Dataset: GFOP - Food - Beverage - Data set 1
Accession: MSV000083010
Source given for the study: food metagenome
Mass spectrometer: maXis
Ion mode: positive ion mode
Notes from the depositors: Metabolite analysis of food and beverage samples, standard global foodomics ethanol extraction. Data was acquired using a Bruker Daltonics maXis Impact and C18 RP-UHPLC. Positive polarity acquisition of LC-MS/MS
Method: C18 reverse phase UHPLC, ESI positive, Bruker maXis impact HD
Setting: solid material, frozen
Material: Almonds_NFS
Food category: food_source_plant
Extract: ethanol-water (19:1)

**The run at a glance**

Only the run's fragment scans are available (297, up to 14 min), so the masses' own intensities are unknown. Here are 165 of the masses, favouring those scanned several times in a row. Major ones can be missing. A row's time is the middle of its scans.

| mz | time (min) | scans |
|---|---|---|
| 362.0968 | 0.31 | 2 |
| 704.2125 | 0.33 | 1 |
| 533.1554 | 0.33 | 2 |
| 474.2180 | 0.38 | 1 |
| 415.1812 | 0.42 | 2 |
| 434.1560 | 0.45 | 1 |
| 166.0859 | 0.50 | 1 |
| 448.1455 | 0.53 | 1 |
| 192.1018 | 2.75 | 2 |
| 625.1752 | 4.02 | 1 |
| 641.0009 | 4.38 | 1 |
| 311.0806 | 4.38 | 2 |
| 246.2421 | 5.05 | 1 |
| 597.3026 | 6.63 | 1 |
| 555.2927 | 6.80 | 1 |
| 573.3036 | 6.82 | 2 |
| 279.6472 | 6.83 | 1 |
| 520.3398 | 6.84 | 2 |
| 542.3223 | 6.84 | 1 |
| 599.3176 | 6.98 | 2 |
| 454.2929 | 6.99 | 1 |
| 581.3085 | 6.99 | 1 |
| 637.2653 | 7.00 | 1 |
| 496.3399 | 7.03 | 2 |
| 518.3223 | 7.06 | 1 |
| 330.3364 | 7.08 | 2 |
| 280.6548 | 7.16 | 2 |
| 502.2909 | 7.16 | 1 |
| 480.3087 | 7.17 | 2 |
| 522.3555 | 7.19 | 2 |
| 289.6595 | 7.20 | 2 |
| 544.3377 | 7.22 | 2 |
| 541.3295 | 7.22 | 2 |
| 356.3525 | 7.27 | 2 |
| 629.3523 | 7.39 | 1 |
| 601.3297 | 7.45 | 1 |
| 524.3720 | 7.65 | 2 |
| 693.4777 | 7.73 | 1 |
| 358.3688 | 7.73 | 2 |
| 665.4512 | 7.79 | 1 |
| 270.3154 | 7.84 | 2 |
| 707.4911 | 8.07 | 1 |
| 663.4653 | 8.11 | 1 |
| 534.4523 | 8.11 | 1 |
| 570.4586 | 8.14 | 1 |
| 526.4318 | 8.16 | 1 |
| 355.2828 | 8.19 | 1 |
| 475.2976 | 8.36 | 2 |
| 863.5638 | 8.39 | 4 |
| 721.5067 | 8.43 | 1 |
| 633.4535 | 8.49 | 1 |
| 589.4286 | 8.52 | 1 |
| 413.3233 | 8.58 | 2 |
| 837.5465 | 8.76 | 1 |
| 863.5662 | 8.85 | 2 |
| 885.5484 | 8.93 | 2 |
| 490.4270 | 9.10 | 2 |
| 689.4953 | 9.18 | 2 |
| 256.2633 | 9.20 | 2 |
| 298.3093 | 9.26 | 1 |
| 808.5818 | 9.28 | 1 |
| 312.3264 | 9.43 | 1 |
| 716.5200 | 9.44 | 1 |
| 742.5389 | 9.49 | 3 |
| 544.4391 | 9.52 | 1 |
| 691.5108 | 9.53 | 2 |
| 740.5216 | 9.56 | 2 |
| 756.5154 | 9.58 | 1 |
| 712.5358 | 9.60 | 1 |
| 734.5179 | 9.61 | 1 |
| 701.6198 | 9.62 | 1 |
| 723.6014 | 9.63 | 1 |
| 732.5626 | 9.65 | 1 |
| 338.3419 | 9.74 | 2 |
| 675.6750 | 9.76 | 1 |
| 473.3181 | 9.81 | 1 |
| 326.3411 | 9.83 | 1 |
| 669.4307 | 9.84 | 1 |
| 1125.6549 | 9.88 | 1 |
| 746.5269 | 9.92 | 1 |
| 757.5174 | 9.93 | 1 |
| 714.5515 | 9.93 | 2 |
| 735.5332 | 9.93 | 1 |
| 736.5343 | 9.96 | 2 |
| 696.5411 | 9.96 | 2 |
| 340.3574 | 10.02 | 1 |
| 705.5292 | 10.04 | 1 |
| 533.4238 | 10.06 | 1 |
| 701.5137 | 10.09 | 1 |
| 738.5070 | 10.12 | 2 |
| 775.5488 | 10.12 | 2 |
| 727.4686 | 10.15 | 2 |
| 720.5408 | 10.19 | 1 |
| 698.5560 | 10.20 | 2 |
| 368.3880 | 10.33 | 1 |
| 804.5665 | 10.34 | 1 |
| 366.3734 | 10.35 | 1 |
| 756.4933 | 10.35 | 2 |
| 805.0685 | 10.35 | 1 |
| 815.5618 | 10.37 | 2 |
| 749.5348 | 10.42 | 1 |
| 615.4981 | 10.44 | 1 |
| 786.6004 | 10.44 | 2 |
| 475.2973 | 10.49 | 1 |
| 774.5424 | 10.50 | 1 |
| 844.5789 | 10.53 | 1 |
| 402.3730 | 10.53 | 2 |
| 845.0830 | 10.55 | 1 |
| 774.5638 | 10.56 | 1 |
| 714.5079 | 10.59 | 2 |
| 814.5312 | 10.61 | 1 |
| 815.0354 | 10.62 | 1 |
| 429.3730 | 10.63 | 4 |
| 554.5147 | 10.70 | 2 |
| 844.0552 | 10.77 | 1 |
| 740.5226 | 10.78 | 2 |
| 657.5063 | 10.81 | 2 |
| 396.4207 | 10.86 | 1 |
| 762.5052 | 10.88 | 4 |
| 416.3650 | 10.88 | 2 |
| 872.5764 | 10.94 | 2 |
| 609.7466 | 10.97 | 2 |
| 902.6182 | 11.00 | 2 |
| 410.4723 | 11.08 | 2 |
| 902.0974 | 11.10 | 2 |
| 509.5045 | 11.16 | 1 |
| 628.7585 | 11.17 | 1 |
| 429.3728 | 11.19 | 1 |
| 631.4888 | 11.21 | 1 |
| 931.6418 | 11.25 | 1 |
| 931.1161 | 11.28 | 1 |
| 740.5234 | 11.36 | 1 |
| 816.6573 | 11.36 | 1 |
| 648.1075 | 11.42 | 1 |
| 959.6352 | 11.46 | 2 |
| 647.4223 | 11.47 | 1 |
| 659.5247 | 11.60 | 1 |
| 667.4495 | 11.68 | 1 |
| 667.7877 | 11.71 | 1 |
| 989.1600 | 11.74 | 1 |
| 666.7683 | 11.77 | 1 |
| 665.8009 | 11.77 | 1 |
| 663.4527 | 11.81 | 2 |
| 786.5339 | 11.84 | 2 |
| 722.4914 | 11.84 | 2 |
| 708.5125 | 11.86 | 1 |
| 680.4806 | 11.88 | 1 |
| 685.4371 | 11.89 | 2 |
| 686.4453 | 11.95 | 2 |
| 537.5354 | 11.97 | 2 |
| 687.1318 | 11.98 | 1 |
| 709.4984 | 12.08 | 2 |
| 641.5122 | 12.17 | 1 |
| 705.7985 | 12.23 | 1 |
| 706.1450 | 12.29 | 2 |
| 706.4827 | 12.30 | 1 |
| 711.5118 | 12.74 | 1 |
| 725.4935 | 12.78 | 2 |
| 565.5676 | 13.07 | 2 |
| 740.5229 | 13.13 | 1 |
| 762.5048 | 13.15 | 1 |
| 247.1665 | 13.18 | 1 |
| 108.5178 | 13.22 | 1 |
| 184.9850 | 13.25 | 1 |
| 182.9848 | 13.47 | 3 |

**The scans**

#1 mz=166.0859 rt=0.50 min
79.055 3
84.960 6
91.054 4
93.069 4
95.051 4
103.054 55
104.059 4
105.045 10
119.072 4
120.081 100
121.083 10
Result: Neutral formula C9H11NO2 ([M+H]+); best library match Phenylalanine, SMILES NC(Cc1ccccc1)C(=O)O.
Fragment ions: 79.055 C6H7+ (*c1ccccc1); 91.054 C7H7+ benzyl/tropylium; 93.069 C7H9+ (*Cc1ccccc1); 103.054 C8H7+ (CH5NO2 lost); 120.081 C8H10N+ phenylalanine immonium

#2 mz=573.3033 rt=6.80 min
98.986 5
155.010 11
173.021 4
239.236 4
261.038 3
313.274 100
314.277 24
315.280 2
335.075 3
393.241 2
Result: Probably LPI 16:0, C25H49O12P, as [M+H]+. Estimated probability 0.90.
Fragment ions: 155.010 C3H8O5P+; 313.274 C19H37O3+

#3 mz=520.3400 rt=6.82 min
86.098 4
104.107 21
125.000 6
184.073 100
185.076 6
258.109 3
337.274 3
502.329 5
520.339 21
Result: lysophosphatidylcholine; LPC 18:2; C26H50NO7P; [M+H]+.
Fragment ions: 104.107 C5H14NO+; 125.000 C2H6O4P+; 184.073 C5H15NO4P+; 502.329 C26H49NO6P+ (H2O lost); 520.339 C26H51NO7P+ precursor

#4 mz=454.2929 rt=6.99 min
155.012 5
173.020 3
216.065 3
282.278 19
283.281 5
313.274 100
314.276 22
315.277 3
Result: [M+H]+ of LPE 16:0, C21H44NO7P (rule-based lipid annotation).
Fragment ions: 313.274 C19H37O3+

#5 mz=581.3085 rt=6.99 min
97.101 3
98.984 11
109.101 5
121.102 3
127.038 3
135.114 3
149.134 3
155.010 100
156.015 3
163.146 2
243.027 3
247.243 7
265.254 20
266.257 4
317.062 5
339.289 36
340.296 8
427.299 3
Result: A weak lead: LPI 18:1, C27H51O12P, [M+H-H2O]+. Estimated probability 0.54.
Fragment ions: 98.984 H4O4P+; 109.101 C8H13+; 155.010 C3H8O5P+; 247.243 C18H31+; 265.254 C18H33O+

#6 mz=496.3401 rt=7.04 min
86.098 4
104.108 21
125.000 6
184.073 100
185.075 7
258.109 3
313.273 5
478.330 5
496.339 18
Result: Level 3: LPC 16:0 | C24H50NO7P | [M+H]+.
Fragment ions: 86.098 C5H12N+; 104.108 C5H14NO+; 125.000 C2H6O4P+; 184.073 C5H15NO4P+; 313.273 C19H37O3+; 478.330 C24H49NO6P+ (H2O lost); 496.339 C24H51NO7P+ precursor

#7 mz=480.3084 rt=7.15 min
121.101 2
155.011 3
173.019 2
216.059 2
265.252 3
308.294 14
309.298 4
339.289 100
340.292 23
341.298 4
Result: lysophosphatidylethanolamine; LPE 18:1; C23H46NO7P; [M+H]+.
Fragment ions: 308.294 C20H38NO+; 339.289 C21H39O3+

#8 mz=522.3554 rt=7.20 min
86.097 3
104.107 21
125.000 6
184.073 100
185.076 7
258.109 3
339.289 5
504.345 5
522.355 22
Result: LPC 18:1, C26H52NO7P, [M+H]+; lysophosphatidylcholine by its class-specific fragments.
Fragment ions: 104.107 C5H14NO+; 125.000 C2H6O4P+; 184.073 C5H15NO4P+; 339.289 C21H39O3+; 504.345 C26H51NO6P+ (H2O lost); 522.355 C26H53NO7P+ precursor

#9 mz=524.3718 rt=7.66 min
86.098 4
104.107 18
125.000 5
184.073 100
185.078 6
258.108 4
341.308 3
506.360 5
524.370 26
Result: Fragments are those of a lysophosphatidylcholine. Mass fits LPC 18:0, C26H54NO7P, as [M+H]+. The spectrum gives chain length, not branching or attachment site.
Fragment ions: 104.107 C5H14NO+; 125.000 C2H6O4P+; 184.073 C5H15NO4P+; 506.360 C26H53NO6P+ (H2O lost); 524.370 C26H55NO7P+ precursor

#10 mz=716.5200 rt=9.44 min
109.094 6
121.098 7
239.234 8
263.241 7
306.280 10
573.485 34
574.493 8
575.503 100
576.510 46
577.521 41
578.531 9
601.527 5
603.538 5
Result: Fragments are those of a phosphatidylethanolamine. Mass fits PE 34:2, C39H74NO8P, as [M+H]+. Sum composition; the individual chains are not resolved.
Fragment ions: 306.280 C20H36NO+; 575.503 C37H67O4+; 577.521 C37H69O4+

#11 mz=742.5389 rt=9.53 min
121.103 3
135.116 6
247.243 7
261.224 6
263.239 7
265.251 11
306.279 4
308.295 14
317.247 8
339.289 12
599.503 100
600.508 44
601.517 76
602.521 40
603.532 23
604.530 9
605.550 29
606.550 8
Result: PE 36:3, C41H76NO8P, [M+H]+; phosphatidylethanolamine by its class-specific fragments.
Fragment ions: 247.243 C18H31+; 308.295 C20H38NO+; 599.503 C39H67O4+; 604.530 C38H70NO4+; 605.550 C39H73O4+

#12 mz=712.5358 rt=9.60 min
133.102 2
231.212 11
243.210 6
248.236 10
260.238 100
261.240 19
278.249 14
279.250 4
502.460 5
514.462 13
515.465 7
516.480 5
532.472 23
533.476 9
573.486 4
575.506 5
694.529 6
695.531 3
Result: A weak lead: HexCer 34:3;O3, C40H73NO9, [M+H]+. Estimated probability 0.59.
Fragment ions: 231.212 C17H27+; 260.238 C18H30N+; 278.249 C18H32NO+; 514.462 C34H60NO2+; 516.480 C34H62NO2+; 575.506 C37H67O4+; 694.529 C40H72NO8+ (H2O lost)

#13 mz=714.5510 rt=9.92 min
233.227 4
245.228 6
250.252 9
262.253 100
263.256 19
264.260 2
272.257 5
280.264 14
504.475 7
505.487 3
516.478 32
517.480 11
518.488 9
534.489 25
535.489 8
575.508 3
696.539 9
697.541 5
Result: A weak lead: HexCer 34:2;O3, C40H75NO9, [M+H]+. Estimated probability 0.53.
Fragment ions: 233.227 C17H29+; 245.228 C18H29+; 262.253 C18H32N+; 280.264 C18H34NO+; 516.478 C34H62NO2+; 534.489 C34H64NO3+; 535.489 C38H63O+

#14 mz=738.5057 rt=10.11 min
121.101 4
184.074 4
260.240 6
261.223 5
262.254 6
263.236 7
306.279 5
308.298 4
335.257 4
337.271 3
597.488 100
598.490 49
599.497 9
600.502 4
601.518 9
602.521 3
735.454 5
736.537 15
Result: [M+H]+ of PE 36:5, C41H72NO8P (rule-based lipid annotation). Sum composition; the individual chains are not resolved.
Fragment ions: 261.223 C18H29O+; 262.254 C18H32N+; 597.488 C39H65O4+; 601.518 C39H69O4+

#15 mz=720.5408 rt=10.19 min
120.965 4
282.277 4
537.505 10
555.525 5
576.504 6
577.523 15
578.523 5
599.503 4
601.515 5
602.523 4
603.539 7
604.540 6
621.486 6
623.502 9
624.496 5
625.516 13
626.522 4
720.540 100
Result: Probably HexCer 34:2;O2, C40H75NO8, as [M+Na]+. A better scan would help confirm this. Estimated probability 0.72.
Fragment ions: 537.505 C38H65O+; 577.523 C37H69O4+; 625.516 C39H70NaO4+ (CH5NO4 lost); 720.540 C40H75NNaO8+ precursor

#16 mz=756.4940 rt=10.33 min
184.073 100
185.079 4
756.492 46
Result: A weak lead: PC 36:8, C44H72NO8P, [M+H-H2O]+. A better scan would help confirm this. Estimated probability 0.60.
Fragment ions: 184.073 C5H15NO4P+; 756.492 C44H71NO7P+ precursor

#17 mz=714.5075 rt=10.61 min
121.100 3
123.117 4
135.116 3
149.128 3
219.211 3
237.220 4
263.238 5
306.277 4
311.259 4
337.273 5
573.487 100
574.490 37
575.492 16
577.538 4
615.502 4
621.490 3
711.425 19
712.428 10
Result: Fragments are those of a phosphatidylethanolamine. Mass fits PE 34:3, C39H72NO8P, as [M+H]+.
Fragment ions: 263.238 C18H31O+; 337.273 C21H37O3+; 573.487 C37H65O4+; 615.502 C39H67O5+

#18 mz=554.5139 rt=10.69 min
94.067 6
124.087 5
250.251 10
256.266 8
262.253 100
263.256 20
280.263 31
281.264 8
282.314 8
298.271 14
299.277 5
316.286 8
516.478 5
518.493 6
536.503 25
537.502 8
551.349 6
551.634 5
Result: A weak lead: Cer 34:1;O3, C34H67NO4, [M+H]+.

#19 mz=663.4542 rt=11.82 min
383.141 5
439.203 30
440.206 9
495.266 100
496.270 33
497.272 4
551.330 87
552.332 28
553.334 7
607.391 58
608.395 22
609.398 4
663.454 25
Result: [M+H]+ of Tris(2,4-di-tert-butylphenyl)phosphate (C42H63O4P); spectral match. CC(C)(C)c1ccc(OP(=O)(Oc2ccc(C(C)(C)C)cc2C(C)(C)C)Oc2ccc(C(C)(C)C)cc2C(C)(C)C)c(C(C)(C)C)c1.
Fragment ions: 383.141 C22H24O4P+; 439.203 C26H32O4P+; 495.266 C30H40O4P+; 551.330 C34H48O4P+; 607.391 C38H56O4P+ (C4H8 lost); 663.454 C42H64O4P+ precursor

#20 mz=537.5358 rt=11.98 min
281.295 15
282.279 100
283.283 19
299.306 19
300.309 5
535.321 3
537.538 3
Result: Tentatively N-[2-(hexadecanoylamino)ethyl]hexadecanamide, CCCCCCCCCCCCCCCC(=O)NCCNC(=O)CCCCCCCCCCCCCCC or a related isomer (C34H68N2O2, [M+H]+). Estimated probability 0.68.
Fragment ions: 281.295 C18H37N2+; 282.279 C18H36NO+; 299.306 C18H39N2O+; 537.538 C34H69N2O2+ precursor

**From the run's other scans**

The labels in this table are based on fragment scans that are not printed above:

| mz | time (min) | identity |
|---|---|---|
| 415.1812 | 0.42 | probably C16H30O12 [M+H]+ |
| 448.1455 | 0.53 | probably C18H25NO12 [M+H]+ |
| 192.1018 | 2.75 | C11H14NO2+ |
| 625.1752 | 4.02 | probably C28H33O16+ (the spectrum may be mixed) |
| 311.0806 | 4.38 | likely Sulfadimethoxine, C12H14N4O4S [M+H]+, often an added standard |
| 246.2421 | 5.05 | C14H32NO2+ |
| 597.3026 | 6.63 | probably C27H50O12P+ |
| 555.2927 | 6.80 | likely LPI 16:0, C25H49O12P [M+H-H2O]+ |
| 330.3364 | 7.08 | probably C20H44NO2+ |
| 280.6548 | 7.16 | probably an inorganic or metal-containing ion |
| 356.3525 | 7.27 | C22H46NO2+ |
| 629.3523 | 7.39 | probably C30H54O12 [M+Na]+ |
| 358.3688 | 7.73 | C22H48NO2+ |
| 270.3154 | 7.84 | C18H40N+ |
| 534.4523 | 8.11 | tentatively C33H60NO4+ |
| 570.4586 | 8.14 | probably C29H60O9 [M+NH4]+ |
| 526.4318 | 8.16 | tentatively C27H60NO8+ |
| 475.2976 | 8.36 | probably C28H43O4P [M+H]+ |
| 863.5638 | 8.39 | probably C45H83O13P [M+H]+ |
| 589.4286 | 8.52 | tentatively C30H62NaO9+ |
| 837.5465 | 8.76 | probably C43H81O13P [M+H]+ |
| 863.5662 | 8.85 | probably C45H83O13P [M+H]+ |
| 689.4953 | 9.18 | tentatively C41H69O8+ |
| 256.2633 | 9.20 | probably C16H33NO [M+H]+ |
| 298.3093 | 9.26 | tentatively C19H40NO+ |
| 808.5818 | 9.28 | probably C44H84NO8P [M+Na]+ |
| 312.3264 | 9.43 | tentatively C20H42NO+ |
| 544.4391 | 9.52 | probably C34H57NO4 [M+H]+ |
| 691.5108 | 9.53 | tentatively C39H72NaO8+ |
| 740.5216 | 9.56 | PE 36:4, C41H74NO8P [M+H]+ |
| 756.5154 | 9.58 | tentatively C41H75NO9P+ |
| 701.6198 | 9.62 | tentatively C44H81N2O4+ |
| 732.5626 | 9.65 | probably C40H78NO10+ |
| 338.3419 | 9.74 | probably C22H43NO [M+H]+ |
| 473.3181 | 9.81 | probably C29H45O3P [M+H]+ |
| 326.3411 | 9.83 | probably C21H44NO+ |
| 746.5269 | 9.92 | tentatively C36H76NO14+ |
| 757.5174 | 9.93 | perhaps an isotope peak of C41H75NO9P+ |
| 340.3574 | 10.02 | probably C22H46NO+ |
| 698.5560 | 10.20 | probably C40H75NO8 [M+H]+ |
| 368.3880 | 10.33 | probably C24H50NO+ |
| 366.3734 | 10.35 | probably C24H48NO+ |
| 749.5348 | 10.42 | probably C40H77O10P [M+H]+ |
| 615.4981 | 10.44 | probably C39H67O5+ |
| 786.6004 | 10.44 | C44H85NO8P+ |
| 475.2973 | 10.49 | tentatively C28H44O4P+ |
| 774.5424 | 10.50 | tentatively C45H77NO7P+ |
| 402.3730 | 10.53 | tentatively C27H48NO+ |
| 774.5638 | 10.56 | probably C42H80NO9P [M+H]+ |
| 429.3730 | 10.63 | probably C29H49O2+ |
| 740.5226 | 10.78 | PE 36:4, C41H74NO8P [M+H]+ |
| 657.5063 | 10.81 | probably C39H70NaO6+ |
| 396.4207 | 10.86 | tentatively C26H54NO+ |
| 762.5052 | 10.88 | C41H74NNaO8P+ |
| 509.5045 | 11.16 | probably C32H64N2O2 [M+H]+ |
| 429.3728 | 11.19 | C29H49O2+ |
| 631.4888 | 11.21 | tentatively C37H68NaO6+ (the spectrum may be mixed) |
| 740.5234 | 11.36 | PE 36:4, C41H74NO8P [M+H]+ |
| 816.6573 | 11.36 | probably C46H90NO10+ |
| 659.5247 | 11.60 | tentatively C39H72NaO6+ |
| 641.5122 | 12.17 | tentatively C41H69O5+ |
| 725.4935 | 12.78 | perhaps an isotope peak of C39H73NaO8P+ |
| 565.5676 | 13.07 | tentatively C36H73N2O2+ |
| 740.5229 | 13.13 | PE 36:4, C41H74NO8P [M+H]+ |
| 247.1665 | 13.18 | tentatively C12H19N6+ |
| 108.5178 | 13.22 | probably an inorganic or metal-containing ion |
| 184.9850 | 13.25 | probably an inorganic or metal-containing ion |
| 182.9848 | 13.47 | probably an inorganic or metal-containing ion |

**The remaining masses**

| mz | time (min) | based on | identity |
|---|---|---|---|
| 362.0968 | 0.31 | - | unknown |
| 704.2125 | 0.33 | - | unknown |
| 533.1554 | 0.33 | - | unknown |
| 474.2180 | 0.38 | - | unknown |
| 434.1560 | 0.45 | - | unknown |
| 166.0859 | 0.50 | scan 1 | putatively Phenylalanine, C9H11NO2 [M+H]+ |
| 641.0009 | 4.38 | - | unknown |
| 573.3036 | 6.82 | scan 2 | likely LPI 16:0, C25H49O12P [M+H]+ |
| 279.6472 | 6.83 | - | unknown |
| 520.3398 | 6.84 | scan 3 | LPC 18:2, C26H50NO7P [M+H]+ |
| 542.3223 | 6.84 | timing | probably [M+Na]+ of the molecule that gives 520.3398 (LPC 18:2) |
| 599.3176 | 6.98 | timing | probably [M+H]+ of the molecule that gives 581.3085 (tentatively LPI 18:1) |
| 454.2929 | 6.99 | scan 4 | LPE 16:0, C21H44NO7P [M+H]+ |
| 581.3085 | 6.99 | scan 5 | tentatively LPI 18:1, C27H51O12P [M+H-H2O]+ |
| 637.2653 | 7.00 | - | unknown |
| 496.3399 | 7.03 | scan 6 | LPC 16:0, C24H50NO7P [M+H]+ |
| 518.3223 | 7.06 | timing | probably [M+Na]+ of the molecule that gives 496.3399 (LPC 16:0) |
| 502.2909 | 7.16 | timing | probably [M+Na]+ of the molecule that gives 480.3087 (LPE 18:1) |
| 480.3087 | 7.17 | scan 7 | LPE 18:1, C23H46NO7P [M+H]+ |
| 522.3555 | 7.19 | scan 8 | LPC 18:1, C26H52NO7P [M+H]+ |
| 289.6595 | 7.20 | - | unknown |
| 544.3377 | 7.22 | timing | probably [M+Na]+ of the molecule that gives 522.3555 (LPC 18:1) |
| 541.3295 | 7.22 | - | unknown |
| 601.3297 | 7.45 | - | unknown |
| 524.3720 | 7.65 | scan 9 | LPC 18:0, C26H54NO7P [M+H]+ |
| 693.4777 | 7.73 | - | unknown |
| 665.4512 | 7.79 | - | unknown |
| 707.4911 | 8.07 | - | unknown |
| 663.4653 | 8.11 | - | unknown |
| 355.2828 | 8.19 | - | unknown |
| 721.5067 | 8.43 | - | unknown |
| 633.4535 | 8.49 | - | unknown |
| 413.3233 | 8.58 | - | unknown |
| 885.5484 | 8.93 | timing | probably [M+Na]+ of the molecule that gives 863.5662 (C45H83O13P) |
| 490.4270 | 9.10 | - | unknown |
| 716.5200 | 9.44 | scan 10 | PE 34:2, C39H74NO8P [M+H]+ |
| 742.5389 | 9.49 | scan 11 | PE 36:3, C41H76NO8P [M+H]+ |
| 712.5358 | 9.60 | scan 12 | tentatively HexCer 34:3;O3, C40H73NO9 [M+H]+ |
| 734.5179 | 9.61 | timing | probably [M+Na]+ of the molecule that gives 712.5358 (tentatively HexCer 34:3;O3) |
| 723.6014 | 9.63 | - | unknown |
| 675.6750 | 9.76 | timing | probably [2M+H]+ of the molecule that gives 338.3419 (C22H43NO) |
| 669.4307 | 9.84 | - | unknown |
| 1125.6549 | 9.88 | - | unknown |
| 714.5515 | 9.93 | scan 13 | tentatively HexCer 34:2;O3, C40H75NO9 [M+H]+ |
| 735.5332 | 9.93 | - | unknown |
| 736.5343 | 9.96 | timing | probably [M+Na]+ of the molecule that gives 714.5515 (tentatively HexCer 34:2;O3) |
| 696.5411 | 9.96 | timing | probably [M+H-H2O]+ of the molecule that gives 714.5515 (tentatively HexCer 34:2;O3) |
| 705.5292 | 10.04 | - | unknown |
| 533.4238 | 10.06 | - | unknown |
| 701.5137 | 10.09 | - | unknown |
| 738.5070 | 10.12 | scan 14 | PE 36:5, C41H72NO8P [M+H]+ |
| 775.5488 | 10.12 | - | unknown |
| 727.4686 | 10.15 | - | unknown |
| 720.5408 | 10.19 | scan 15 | likely HexCer 34:2;O2, C40H75NO8 [M+Na]+ |
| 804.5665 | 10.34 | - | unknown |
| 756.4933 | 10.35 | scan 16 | tentatively PC 36:8, C44H72NO8P [M+H-H2O]+ |
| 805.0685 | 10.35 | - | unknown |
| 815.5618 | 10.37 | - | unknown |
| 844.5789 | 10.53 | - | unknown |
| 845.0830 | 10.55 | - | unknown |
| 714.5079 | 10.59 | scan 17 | PE 34:3, C39H72NO8P [M+H]+ |
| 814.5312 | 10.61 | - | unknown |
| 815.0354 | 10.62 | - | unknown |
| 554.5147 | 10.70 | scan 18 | tentatively Cer 34:1;O3, C34H67NO4 [M+H]+ |
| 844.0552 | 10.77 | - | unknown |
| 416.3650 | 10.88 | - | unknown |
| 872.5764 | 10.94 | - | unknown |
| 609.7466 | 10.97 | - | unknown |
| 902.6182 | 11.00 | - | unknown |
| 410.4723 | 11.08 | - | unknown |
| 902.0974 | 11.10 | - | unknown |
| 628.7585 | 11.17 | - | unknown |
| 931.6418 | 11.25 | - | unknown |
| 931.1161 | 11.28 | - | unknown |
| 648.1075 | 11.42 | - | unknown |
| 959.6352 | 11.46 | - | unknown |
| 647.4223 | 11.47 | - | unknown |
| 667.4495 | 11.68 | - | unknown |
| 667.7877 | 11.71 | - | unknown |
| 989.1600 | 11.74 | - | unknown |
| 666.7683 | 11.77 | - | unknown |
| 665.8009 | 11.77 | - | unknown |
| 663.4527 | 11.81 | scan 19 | putatively Tris(2,4-di-tert-butylphenyl)phosphate, C42H63O4P [M+H]+, usually a lab contaminant |
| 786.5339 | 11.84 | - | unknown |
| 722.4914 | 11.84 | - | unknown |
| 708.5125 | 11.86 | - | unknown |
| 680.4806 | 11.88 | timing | probably [M+NH4]+ of the molecule that gives 663.4527 (putatively Tris(2,4-di-tert-butylphenyl)phosphate), usually a lab contaminant |
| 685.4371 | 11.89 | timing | probably [M+Na]+ of the molecule that gives 663.4527 (putatively Tris(2,4-di-tert-butylphenyl)phosphate), usually a lab contaminant |
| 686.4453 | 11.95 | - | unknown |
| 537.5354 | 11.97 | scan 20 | tentatively N-[2-(hexadecanoylamino)ethyl]hexadecanamide or an isomer, C34H68N2O2 [M+H]+, usually a lab contaminant |
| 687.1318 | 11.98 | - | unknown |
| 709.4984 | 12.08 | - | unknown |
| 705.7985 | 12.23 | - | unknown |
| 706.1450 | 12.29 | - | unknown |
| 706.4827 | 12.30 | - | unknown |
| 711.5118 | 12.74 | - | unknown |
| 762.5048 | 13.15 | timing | probably [M+Na]+ of the molecule that gives 740.5229 (PE 36:4) |

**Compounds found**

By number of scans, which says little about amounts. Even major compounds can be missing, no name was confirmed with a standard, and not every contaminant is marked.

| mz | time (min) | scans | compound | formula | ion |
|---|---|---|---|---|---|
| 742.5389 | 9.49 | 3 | PE 36:3 | C41H76NO8P | [M+H]+ |
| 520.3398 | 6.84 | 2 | LPC 18:2 | C26H50NO7P | [M+H]+ |
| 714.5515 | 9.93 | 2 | tentatively HexCer 34:2;O3 | C40H75NO9 | [M+H]+ |
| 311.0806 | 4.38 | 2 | likely Sulfadimethoxine, often an added standard | C12H14N4O4S | [M+H]+ |
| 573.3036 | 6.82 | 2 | likely LPI 16:0 | C25H49O12P | [M+H]+ |
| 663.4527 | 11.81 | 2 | putatively Tris(2,4-di-tert-butylphenyl)phosphate, usually a lab contaminant | C42H63O4P | [M+H]+ |
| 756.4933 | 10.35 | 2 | tentatively PC 36:8 | C44H72NO8P | [M+H-H2O]+ |
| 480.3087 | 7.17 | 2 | LPE 18:1 | C23H46NO7P | [M+H]+ |
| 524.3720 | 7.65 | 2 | LPC 18:0 | C26H54NO7P | [M+H]+ |
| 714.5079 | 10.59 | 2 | PE 34:3 | C39H72NO8P | [M+H]+ |
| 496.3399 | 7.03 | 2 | LPC 16:0 | C24H50NO7P | [M+H]+ |
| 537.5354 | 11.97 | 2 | tentatively N-[2-(hexadecanoylamino)ethyl]hexadecanamide or an isomer, usually a lab contaminant | C34H68N2O2 | [M+H]+ |
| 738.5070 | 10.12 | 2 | PE 36:5 | C41H72NO8P | [M+H]+ |
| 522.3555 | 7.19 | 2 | LPC 18:1 | C26H52NO7P | [M+H]+ |
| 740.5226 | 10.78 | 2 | PE 36:4 | C41H74NO8P | [M+H]+ |
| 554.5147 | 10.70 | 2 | tentatively Cer 34:1;O3 | C34H67NO4 | [M+H]+ |
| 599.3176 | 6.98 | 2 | tentatively LPI 18:1 | C27H51O12P | probably [M+H]+ |
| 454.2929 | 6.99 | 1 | LPE 16:0 | C21H44NO7P | [M+H]+ |
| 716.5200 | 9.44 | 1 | PE 34:2 | C39H74NO8P | [M+H]+ |
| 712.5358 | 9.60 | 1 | tentatively HexCer 34:3;O3 | C40H73NO9 | [M+H]+ |
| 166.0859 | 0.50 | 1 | putatively Phenylalanine | C9H11NO2 | [M+H]+ |
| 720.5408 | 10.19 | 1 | likely HexCer 34:2;O2 | C40H75NO8 | [M+Na]+ |